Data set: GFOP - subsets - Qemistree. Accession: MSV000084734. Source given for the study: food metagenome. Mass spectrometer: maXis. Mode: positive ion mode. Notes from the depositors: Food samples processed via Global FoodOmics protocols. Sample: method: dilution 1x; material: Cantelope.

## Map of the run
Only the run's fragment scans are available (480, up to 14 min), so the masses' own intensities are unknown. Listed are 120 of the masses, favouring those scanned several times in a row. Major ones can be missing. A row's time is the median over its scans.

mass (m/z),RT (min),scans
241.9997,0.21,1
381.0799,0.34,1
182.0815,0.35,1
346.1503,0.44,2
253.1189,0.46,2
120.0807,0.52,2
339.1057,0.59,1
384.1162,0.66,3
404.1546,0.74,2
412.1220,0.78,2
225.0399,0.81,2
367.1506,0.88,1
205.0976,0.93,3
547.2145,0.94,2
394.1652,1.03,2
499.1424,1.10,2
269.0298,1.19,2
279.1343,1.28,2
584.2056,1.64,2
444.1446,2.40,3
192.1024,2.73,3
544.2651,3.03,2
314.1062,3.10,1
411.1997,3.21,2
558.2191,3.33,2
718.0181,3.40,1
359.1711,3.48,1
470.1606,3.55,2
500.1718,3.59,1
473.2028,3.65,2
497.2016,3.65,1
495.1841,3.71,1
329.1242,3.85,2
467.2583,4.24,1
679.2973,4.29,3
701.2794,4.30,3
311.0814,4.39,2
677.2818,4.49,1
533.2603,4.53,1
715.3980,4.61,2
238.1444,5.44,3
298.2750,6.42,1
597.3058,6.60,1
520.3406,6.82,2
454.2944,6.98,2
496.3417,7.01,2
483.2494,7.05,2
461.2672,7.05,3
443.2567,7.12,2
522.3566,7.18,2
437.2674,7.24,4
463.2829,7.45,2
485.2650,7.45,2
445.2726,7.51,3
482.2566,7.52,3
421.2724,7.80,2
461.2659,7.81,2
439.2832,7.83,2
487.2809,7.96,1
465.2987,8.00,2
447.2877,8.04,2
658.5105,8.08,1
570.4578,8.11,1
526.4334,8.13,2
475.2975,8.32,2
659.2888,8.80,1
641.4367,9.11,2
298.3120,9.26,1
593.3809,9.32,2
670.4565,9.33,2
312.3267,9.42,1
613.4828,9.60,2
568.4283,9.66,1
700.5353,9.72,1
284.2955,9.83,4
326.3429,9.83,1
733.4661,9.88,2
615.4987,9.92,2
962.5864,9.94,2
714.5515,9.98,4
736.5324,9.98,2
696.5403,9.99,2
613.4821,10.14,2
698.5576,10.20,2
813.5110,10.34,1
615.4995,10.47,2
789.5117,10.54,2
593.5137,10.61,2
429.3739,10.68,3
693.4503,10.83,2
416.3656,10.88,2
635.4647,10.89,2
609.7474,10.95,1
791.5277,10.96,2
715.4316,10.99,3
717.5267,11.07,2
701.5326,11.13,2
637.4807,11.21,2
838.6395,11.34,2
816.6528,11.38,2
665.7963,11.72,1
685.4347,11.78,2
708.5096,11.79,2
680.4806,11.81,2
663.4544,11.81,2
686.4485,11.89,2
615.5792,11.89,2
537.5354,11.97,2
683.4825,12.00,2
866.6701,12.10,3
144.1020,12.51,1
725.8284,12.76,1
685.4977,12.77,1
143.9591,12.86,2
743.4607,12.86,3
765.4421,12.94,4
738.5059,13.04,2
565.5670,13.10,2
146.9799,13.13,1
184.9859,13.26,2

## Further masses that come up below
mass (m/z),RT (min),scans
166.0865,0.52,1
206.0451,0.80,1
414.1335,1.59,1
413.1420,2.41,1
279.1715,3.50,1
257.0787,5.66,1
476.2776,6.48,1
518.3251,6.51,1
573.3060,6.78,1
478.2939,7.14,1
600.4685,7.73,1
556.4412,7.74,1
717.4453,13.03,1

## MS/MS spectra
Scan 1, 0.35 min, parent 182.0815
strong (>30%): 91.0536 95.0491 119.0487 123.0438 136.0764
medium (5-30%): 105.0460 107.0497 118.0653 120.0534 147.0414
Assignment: Putatively Tyrosine (C9H11NO3, [M+H]+): NC(Cc1ccc(O)cc1)C(=O)O. Class: Organic acids and derivatives > Carboxylic acids and derivatives.
Fragment ions:
91.0536 = C7H7+ benzyl/tropylium
95.0491 = C6H7O+ loss of C3H5NO2
107.0497 = C7H7O+ hydroxybenzyl
119.0487 = C8H7O+ loss of CH5NO2
123.0438 = C7H7O2+ loss of C2H5NO
136.0764 = C8H10NO+ tyrosine immonium

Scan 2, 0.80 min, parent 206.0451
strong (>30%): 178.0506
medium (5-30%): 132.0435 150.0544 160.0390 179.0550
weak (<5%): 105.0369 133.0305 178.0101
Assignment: Tentatively xanthurenic acid, O=C(O)c1cc(O)c2cccc(O)c2n1 (C10H7NO4, [M+H]+). Class: Quinolines and derivatives.
Fragment ions:
132.0435 = C8H6NO+ loss of C2H2O3
150.0544 = C8H8NO2+ loss of C2O2
160.0390 = C9H6NO2+ loss of CH2O2
178.0506 = C9H8NO3+ loss of CO
Candidates for C10H7NO4 [M+H]+, with the chance of each:
xanthurenic acid, O=C(O)c1cc(O)c2cccc(O)c2n1 (0.66)
6-hydroxykynurenic acid, O=C(O)c1cc(=O)c2cc(O)ccc2[nH]1 (0.04)
something else (0.30)

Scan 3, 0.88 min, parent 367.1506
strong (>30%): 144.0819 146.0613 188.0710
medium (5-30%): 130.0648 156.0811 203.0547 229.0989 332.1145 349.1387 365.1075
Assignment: Tentatively 1-beta-D-Glucopyranosyl-L-tryptophan, NC(Cc1cn(C2OC(CO)C(O)C(O)C2O)c2ccccc12)C(=O)O (C17H22N2O7, [M+H]+). Class: Nucleoside and nucleotide analogues.
Fragment ions:
130.0648 = C9H8N+
156.0811 = C11H10N+
188.0710 = C11H10NO2+
203.0547 = C8H11O6+
349.1387 = C17H21N2O6+ loss of H2O
Candidates for C17H22N2O7 [M+H]+, with the chance of each:
1-beta-D-Glucopyranosyl-L-tryptophan, NC(Cc1cn(C2OC(CO)C(O)C(O)C2O)c2ccccc12)C(=O)O (0.69)
Tryptophan 2-C-mannoside, NC(Cc1c(C2OC(CO)C(O)C(O)C2O)[nH]c2ccccc12)C(=O)O (0.09)
something else (0.22)

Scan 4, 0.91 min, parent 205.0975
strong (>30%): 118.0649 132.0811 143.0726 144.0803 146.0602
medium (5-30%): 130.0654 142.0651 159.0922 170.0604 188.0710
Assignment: [M+H]+ of Tryptophan (C11H12N2O2); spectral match. O=C(O)C(N)Cc1c[nH]c2ccccc12. Class: Organoheterocyclic compounds > Indoles and derivatives.
Fragment ions:
118.0649 = C8H8N+ loss of C3H5NO2
130.0654 = C9H8N+ indolylmethyl (quinolinium)
132.0811 = C9H10N+ loss of C2H3NO2
142.0651 = C10H8N+ loss of CH5NO2
143.0726 = C10H9N+•
144.0803 = C10H10N+ loss of CH3NO2
146.0602 = C9H8NO+ loss of C2H5NO
159.0922 = C10H11N2+ tryptophan immonium
170.0604 = C11H8NO+ loss of H2O + NH3
188.0710 = C11H10NO2+ loss of NH3

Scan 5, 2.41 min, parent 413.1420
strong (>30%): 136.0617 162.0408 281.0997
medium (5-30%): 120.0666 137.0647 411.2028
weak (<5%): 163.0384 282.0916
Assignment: Putatively N6-Threonylcarbamoyladenosine (C15H20N6O8, [M+H]+): CC(O)C(NC(=O)Nc1ncnc2c1ncn2C1OC(CO)C(O)C1O)C(=O)O. Belongs to Nucleosides, nucleotides, and analogues / Purine nucleosides.
Fragment ions:
136.0617 = C5H6N5+ protonated adenine
162.0408 = C6H4N5O+
163.0384 = C9H7O3+
281.0997 = C10H13N6O4+

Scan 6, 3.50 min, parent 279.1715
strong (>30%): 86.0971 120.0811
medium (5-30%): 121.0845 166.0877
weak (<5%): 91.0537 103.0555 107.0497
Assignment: Tentatively H-Phe-Leu-OH, CC(C)CC(NC(=O)C(N)Cc1ccccc1)C(=O)O or a related isomer (C15H22N2O3, [M+H]+). Class: Carboxylic acids and derivatives.
Fragment ions:
86.0971 = C5H12N+
120.0811 = C8H10N+

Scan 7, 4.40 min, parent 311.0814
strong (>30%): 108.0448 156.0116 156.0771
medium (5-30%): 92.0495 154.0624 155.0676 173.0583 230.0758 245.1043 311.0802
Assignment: Putatively Sulfadimethoxine (C12H14N4O4S, [M+H]+): COc1cc(NS(=O)(=O)c2ccc(N)cc2)nc(OC)n1 Could also be Sulfadoxine (COc1ncnc(NS(=O)(=O)c2ccc(N)cc2)c1OC). Belongs to Benzenoids > Benzene and substituted derivatives.
Fragment ions:
92.0495 = C6H6N+
108.0448 = C6H6NO+
154.0624 = C8H10O3+•
156.0116 = C6H6NO2S+
156.0771 = C6H10N3O2+
173.0583 = C9H7N3O+•
245.1043 = C12H13N4O2+ loss of H2O2S
311.0802 = C12H15N4O4S+ (precursor)

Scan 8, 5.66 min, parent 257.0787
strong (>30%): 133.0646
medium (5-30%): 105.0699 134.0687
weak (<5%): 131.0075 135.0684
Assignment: Tentatively 1'-Acetoxychavicol acetate, C=CC(OC(C)=O)c1ccc(OC(C)=O)cc1 (C13H14O4, [M+Na]+).
Fragment ions:
105.0699 = C8H9+
133.0646 = C9H9O+
Candidates for C13H14O4 [M+Na]+, with the chance of each:
1'-Acetoxychavicol acetate, C=CC(OC(C)=O)c1ccc(OC(C)=O)cc1 (0.62)
4-hydroxy cinnamyl alcohol diacetate, CC(=O)OCC=Cc1ccc(OC(C)=O)cc1 (0.05)
something else (0.33)

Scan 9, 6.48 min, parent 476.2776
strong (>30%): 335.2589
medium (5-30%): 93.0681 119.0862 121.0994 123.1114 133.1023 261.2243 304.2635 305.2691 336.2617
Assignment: lysophosphatidylethanolamine; LPE 18:3; C23H42NO7P; [M+H]+.
Fragment ions:
119.0862 = C9H11+
304.2635 = C20H34NO+
335.2589 = C21H35O3+

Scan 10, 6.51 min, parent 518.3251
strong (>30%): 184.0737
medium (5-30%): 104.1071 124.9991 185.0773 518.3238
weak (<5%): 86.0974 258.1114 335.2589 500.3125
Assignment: Level 3: LPC 18:3 | C26H48NO7P | [M+H]+.
Fragment ions:
104.1071 = C5H14NO+
124.9991 = C2H6O4P+
184.0737 = C5H15NO4P+
500.3125 = C26H47NO6P+ loss of H2O
518.3238 = C26H49NO7P+ (precursor)

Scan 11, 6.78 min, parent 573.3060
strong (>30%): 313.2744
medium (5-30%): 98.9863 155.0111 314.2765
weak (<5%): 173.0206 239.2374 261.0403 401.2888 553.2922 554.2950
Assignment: Probably LPI 16:0, C25H49O12P, as [M+H]+.
Fragment ions:
155.0111 = C3H8O5P+
239.2374 = C16H31O+
313.2744 = C19H37O3+

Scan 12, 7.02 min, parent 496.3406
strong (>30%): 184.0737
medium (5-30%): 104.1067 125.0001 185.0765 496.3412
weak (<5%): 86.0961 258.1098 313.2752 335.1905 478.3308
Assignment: [M+H]+ of LPC 16:0, C24H50NO7P (rule-based lipid annotation).
Fragment ions:
86.0961 = C5H12N+
104.1067 = C5H14NO+
125.0001 = C2H6O4P+
184.0737 = C5H15NO4P+
496.3412 = C24H51NO7P+ (precursor)

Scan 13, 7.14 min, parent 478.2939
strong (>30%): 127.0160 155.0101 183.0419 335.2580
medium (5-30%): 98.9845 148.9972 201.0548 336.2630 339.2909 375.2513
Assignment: Tentatively CCC=CCC=CCC=CCCCCCCCC(=O)OCC(O)COP(=O)(O)OCC or a related isomer (C23H41O7P, [M+NH4]+).
Fragment ions:
98.9845 = H4O4P+
127.0160 = C2H8O4P+
155.0101 = C3H8O5P+
183.0419 = C5H12O5P+
201.0548 = C12H9O3+
335.2580 = C21H35O3+
375.2513 = C23H35O4+

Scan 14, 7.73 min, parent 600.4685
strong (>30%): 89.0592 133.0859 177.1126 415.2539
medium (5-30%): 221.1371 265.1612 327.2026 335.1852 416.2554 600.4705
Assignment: [M+NH4]+ of C30H62O10; probably Polidocanol, CCCCCCCCCCCCOCCOCCOCCOCCOCCOCCOCCOCCOCCO or a near isomer. Class: Organooxygen compounds.
Fragment ions:
89.0592 = C4H9O2+
133.0859 = C6H13O3+
177.1126 = C8H17O4+
327.2026 = C14H31O8+
415.2539 = C18H39O10+
600.4705 = C30H66NO10+ (precursor)

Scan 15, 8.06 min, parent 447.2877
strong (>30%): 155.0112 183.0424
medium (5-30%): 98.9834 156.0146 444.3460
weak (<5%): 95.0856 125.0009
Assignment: A weak lead: LPA 20:1, C23H45O7P, [M+H-H2O]+. Another ion of the same compound would help confirm this.
Fragment ions:
95.0856 = C7H11+
98.9834 = H4O4P+
155.0112 = C3H8O5P+
183.0424 = C5H12O5P+

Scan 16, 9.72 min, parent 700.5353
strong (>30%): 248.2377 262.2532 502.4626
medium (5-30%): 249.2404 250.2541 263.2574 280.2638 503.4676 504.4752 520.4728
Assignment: [M+H]+ of HexCer 33:2;O3, C39H73NO9.
Fragment ions:
248.2377 = C17H30N+
262.2532 = C18H32N+
280.2638 = C18H34NO+
502.4626 = C33H60NO2+
504.4752 = C33H62NO2+
520.4728 = C33H62NO3+

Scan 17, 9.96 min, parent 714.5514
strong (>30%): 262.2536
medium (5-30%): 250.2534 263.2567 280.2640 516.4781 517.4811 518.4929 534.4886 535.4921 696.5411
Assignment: A weak lead: HexCer 34:2;O3, C40H75NO9, [M+H]+.
Fragment ions:
250.2534 = C17H32N+
262.2536 = C18H32N+
280.2640 = C18H34NO+
516.4781 = C34H62NO2+
518.4929 = C34H64NO2+
534.4886 = C34H64NO3+
696.5411 = C40H74NO8+ loss of H2O

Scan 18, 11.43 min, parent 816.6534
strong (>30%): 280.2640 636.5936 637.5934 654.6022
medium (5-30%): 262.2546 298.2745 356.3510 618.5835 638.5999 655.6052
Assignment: A weak lead: HexCer 40:1;O4, C46H89NO10, [M+H]+.
Fragment ions:
280.2640 = C18H34NO+
298.2745 = C18H36NO2+
356.3510 = C22H46NO2+
618.5835 = C40H76NO3+
636.5936 = C40H78NO4+
637.5934 = C44H77O2+
654.6022 = C40H80NO5+

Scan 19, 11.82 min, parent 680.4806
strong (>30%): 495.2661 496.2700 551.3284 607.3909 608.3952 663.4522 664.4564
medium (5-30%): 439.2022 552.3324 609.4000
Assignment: [M+NH4]+ of C42H63O4P, probably Tris(2,4-di-tert-butylphenyl)phosphate, CC(C)(C)c1ccc(OP(=O)(Oc2ccc(C(C)(C)C)cc2C(C)(C)C)Oc2ccc(C(C)(C)C)cc2C(C)(C)C)c(C(C)(C)C)c1. Class: Organic phosphoric acids and derivatives.
Fragment ions:
439.2022 = C26H32O4P+
495.2661 = C30H40O4P+
551.3284 = C34H48O4P+
607.3909 = C38H56O4P+ loss of C4H11N
663.4522 = C42H64O4P+ loss of NH3
Candidates for C42H63O4P [M+NH4]+, with the chance of each:
Tris(2,4-di-tert-butylphenyl)phosphate, CC(C)(C)c1ccc(OP(=O)(Oc2ccc(C(C)(C)C)cc2C(C)(C)C)Oc2ccc(C(C)(C)C)cc2C(C)(C)C)c(C(C)(C)C)c1 (0.80)
something else (0.20)

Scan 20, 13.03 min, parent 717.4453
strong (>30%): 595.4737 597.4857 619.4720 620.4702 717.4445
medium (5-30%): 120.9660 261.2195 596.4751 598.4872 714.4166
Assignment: A weak lead: PA 36:5, C39H67O8P, [M+Na]+.

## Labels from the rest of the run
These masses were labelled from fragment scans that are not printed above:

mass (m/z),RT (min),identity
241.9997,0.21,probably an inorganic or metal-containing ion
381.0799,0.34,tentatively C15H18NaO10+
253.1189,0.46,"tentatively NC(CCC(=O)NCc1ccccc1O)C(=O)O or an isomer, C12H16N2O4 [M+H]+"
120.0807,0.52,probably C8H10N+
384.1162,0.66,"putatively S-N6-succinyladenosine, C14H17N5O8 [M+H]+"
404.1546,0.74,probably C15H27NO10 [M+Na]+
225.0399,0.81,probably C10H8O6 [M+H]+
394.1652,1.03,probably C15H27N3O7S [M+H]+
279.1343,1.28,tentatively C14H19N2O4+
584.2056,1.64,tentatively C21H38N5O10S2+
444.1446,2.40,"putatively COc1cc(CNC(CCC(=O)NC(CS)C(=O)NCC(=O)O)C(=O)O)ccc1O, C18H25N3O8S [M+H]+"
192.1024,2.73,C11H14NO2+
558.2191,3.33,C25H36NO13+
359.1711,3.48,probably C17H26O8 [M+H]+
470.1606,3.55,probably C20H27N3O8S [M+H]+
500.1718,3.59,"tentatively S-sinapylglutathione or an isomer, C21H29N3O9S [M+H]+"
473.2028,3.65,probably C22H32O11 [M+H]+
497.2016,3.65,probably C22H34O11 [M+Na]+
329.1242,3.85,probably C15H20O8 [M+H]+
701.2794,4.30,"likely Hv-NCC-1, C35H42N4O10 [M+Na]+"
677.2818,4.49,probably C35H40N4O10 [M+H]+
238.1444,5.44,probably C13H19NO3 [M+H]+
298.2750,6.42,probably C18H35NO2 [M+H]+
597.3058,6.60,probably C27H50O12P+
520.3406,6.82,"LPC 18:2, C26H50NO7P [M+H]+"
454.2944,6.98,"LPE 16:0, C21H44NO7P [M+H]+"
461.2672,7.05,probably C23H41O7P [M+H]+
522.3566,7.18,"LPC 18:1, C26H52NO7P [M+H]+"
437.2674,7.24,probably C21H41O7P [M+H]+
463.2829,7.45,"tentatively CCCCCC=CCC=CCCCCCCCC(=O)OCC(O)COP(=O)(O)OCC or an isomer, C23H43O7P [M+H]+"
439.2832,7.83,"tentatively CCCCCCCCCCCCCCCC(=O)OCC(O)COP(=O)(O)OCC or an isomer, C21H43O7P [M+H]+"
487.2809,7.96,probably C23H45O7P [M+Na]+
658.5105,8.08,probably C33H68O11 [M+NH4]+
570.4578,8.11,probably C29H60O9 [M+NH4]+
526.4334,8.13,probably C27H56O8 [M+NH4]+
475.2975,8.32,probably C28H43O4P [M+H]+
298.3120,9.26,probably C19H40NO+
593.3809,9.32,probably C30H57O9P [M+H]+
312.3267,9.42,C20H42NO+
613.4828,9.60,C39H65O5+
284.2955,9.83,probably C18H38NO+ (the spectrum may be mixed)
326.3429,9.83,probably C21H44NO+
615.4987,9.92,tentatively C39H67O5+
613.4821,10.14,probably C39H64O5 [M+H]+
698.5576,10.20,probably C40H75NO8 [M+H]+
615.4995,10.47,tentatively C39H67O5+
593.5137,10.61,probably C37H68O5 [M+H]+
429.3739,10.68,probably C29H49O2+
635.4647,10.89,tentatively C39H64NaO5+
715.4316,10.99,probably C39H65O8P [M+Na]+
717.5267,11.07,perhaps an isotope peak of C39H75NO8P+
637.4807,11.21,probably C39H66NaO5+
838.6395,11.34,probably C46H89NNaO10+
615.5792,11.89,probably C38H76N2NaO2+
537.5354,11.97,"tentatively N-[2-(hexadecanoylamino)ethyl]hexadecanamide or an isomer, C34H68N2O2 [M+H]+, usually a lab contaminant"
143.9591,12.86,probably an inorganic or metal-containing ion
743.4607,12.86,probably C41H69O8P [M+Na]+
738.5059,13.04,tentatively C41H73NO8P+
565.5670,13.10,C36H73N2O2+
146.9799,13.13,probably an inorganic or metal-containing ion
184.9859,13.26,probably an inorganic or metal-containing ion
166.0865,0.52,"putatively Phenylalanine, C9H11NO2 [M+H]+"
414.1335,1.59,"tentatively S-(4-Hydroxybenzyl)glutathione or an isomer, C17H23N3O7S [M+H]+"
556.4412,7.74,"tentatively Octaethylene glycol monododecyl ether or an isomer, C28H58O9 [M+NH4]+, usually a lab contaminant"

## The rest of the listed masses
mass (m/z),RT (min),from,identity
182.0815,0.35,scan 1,"putatively Tyrosine, C9H11NO3 [M+H]+"
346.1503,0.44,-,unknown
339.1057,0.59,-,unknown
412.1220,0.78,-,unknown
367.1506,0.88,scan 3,"tentatively 1-beta-D-Glucopyranosyl-L-tryptophan, C17H22N2O7 [M+H]+"
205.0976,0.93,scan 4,"putatively Tryptophan, C11H12N2O2 [M+H]+"
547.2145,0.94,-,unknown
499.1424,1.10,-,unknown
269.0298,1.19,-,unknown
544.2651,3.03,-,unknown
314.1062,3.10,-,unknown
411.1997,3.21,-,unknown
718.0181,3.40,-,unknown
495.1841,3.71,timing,probably [M+Na]+ of the molecule that gives 473.2028 (C22H32O11)
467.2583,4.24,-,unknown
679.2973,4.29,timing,probably [M+H]+ of the molecule that gives 701.2794 (likely Hv-NCC-1)
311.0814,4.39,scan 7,"putatively Sulfadimethoxine or an isomer, C12H14N4O4S [M+H]+, often an added standard"
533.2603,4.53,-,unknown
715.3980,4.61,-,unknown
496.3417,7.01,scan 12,"LPC 16:0, C24H50NO7P [M+H]+"
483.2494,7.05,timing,probably [M+Na]+ of the molecule that gives 461.2672 (C23H41O7P)
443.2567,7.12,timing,probably [M+H-H2O]+ of the molecule that gives 478.2939 (tentatively CCC=CCC=CCC=CCCCCCCCC(=O)OCC(O)COP(=O)(O)OCC or an isomer)
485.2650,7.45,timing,probably [M+Na]+ of the molecule that gives 463.2829 (tentatively CCCCCC=CCC=CCCCCCCCC(=O)OCC(O)COP(=O)(O)OCC or an isomer)
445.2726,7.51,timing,probably [M+H-H2O]+ of the molecule that gives 463.2829 (tentatively CCCCCC=CCC=CCCCCCCCC(=O)OCC(O)COP(=O)(O)OCC or an isomer)
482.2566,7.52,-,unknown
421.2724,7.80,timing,probably [M+H-H2O]+ of the molecule that gives 439.2832 (tentatively CCCCCCCCCCCCCCCC(=O)OCC(O)COP(=O)(O)OCC or an isomer)
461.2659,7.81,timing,probably [M+Na]+ of the molecule that gives 439.2832 (tentatively CCCCCCCCCCCCCCCC(=O)OCC(O)COP(=O)(O)OCC or an isomer)
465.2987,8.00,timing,probably [M+H]+ of the molecule that gives 447.2877 (tentatively LPA 20:1)
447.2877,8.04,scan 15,"tentatively LPA 20:1, C23H45O7P [M+H-H2O]+"
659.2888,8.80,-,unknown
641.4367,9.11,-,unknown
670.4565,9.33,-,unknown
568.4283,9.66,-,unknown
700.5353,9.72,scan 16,"HexCer 33:2;O3, C39H73NO9 [M+H]+"
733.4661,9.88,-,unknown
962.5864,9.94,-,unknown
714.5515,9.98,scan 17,"tentatively HexCer 34:2;O3, C40H75NO9 [M+H]+"
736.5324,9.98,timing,probably [M+Na]+ of the molecule that gives 714.5515 (tentatively HexCer 34:2;O3)
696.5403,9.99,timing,probably [M+H-H2O]+ of the molecule that gives 714.5515 (tentatively HexCer 34:2;O3)
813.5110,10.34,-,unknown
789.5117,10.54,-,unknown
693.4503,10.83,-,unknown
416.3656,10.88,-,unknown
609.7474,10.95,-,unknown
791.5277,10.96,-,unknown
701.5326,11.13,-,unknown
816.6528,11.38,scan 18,"tentatively HexCer 40:1;O4, C46H89NO10 [M+H]+"
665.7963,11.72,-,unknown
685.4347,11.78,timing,"probably [M+Na]+ of the molecule that gives 680.4806 (likely Tris(2,4-di-tert-butylphenyl)phosphate), usually a lab contaminant"
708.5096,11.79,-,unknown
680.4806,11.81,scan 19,"likely Tris(2,4-di-tert-butylphenyl)phosphate, C42H63O4P [M+NH4]+, usually a lab contaminant"
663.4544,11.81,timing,"probably [M+H]+ of the molecule that gives 680.4806 (likely Tris(2,4-di-tert-butylphenyl)phosphate), usually a lab contaminant"
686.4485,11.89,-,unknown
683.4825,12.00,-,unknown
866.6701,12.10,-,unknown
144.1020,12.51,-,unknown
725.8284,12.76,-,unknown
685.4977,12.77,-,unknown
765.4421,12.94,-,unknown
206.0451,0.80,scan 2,"tentatively xanthurenic acid, C10H7NO4 [M+H]+"
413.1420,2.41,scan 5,"putatively N6-Threonylcarbamoyladenosine, C15H20N6O8 [M+H]+"
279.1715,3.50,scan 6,"tentatively H-Phe-Leu-OH or an isomer, C15H22N2O3 [M+H]+"
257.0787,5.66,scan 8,"tentatively 1'-Acetoxychavicol acetate, C13H14O4 [M+Na]+"
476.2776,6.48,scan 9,"LPE 18:3, C23H42NO7P [M+H]+"
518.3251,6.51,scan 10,"LPC 18:3, C26H48NO7P [M+H]+"
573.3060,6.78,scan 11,"likely LPI 16:0, C25H49O12P [M+H]+"
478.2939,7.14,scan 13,"tentatively CCC=CCC=CCC=CCCCCCCCC(=O)OCC(O)COP(=O)(O)OCC or an isomer, C23H41O7P [M+NH4]+"
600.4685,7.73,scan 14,"likely Polidocanol or an isomer, C30H62O10 [M+NH4]+, usually a lab contaminant"
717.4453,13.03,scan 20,"tentatively PA 36:5, C39H67O8P [M+Na]+"

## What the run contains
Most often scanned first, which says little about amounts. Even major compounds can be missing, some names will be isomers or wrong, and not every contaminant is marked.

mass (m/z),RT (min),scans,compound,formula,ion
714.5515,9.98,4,tentatively HexCer 34:2;O3,C40H75NO9,[M+H]+
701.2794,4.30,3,likely Hv-NCC-1,C35H42N4O10,[M+Na]+
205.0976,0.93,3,putatively Tryptophan,C11H12N2O2,[M+H]+
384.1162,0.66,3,putatively S-N6-succinyladenosine,C14H17N5O8,[M+H]+
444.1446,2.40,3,putatively COc1cc(CNC(CCC(=O)NC(CS)C(=O)NCC(=O)O)C(=O)O)ccc1O,C18H25N3O8S,[M+H]+
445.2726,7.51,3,tentatively CCCCCC=CCC=CCCCCCCCC(=O)OCC(O)COP(=O)(O)OCC or an isomer,C23H43O7P,probably [M+H-H2O]+
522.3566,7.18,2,LPC 18:1,C26H52NO7P,[M+H]+
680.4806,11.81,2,"likely Tris(2,4-di-tert-butylphenyl)phosphate, usually a lab contaminant",C42H63O4P,[M+NH4]+
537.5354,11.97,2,"tentatively N-[2-(hexadecanoylamino)ethyl]hexadecanamide or an isomer, usually a lab contaminant",C34H68N2O2,[M+H]+
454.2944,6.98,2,LPE 16:0,C21H44NO7P,[M+H]+
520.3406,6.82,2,LPC 18:2,C26H50NO7P,[M+H]+
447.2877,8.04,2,tentatively LPA 20:1,C23H45O7P,[M+H-H2O]+
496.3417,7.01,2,LPC 16:0,C24H50NO7P,[M+H]+
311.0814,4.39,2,"putatively Sulfadimethoxine or an isomer, often an added standard",C12H14N4O4S,[M+H]+
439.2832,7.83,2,tentatively CCCCCCCCCCCCCCCC(=O)OCC(O)COP(=O)(O)OCC or an isomer,C21H43O7P,[M+H]+
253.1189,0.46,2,tentatively NC(CCC(=O)NCc1ccccc1O)C(=O)O or an isomer,C12H16N2O4,[M+H]+
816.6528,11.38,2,tentatively HexCer 40:1;O4,C46H89NO10,[M+H]+
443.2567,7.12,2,tentatively CCC=CCC=CCC=CCCCCCCCC(=O)OCC(O)COP(=O)(O)OCC or an isomer,C23H41O7P,probably [M+H-H2O]+
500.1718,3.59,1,tentatively S-sinapylglutathione or an isomer,C21H29N3O9S,[M+H]+
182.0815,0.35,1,putatively Tyrosine,C9H11NO3,[M+H]+
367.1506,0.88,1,tentatively 1-beta-D-Glucopyranosyl-L-tryptophan,C17H22N2O7,[M+H]+
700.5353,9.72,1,HexCer 33:2;O3,C39H73NO9,[M+H]+
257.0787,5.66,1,tentatively 1'-Acetoxychavicol acetate,C13H14O4,[M+Na]+
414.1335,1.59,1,tentatively S-(4-Hydroxybenzyl)glutathione or an isomer,C17H23N3O7S,[M+H]+
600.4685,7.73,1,"likely Polidocanol or an isomer, usually a lab contaminant",C30H62O10,[M+NH4]+
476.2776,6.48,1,LPE 18:3,C23H42NO7P,[M+H]+
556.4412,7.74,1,"tentatively Octaethylene glycol monododecyl ether or an isomer, usually a lab contaminant",C28H58O9,[M+NH4]+
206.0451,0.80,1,tentatively xanthurenic acid,C10H7NO4,[M+H]+
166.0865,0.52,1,putatively Phenylalanine,C9H11NO2,[M+H]+
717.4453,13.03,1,tentatively PA 36:5,C39H67O8P,[M+Na]+
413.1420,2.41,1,putatively N6-Threonylcarbamoyladenosine,C15H20N6O8,[M+H]+
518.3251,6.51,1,LPC 18:3,C26H48NO7P,[M+H]+
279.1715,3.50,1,tentatively H-Phe-Leu-OH or an isomer,C15H22N2O3,[M+H]+
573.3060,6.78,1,likely LPI 16:0,C25H49O12P,[M+H]+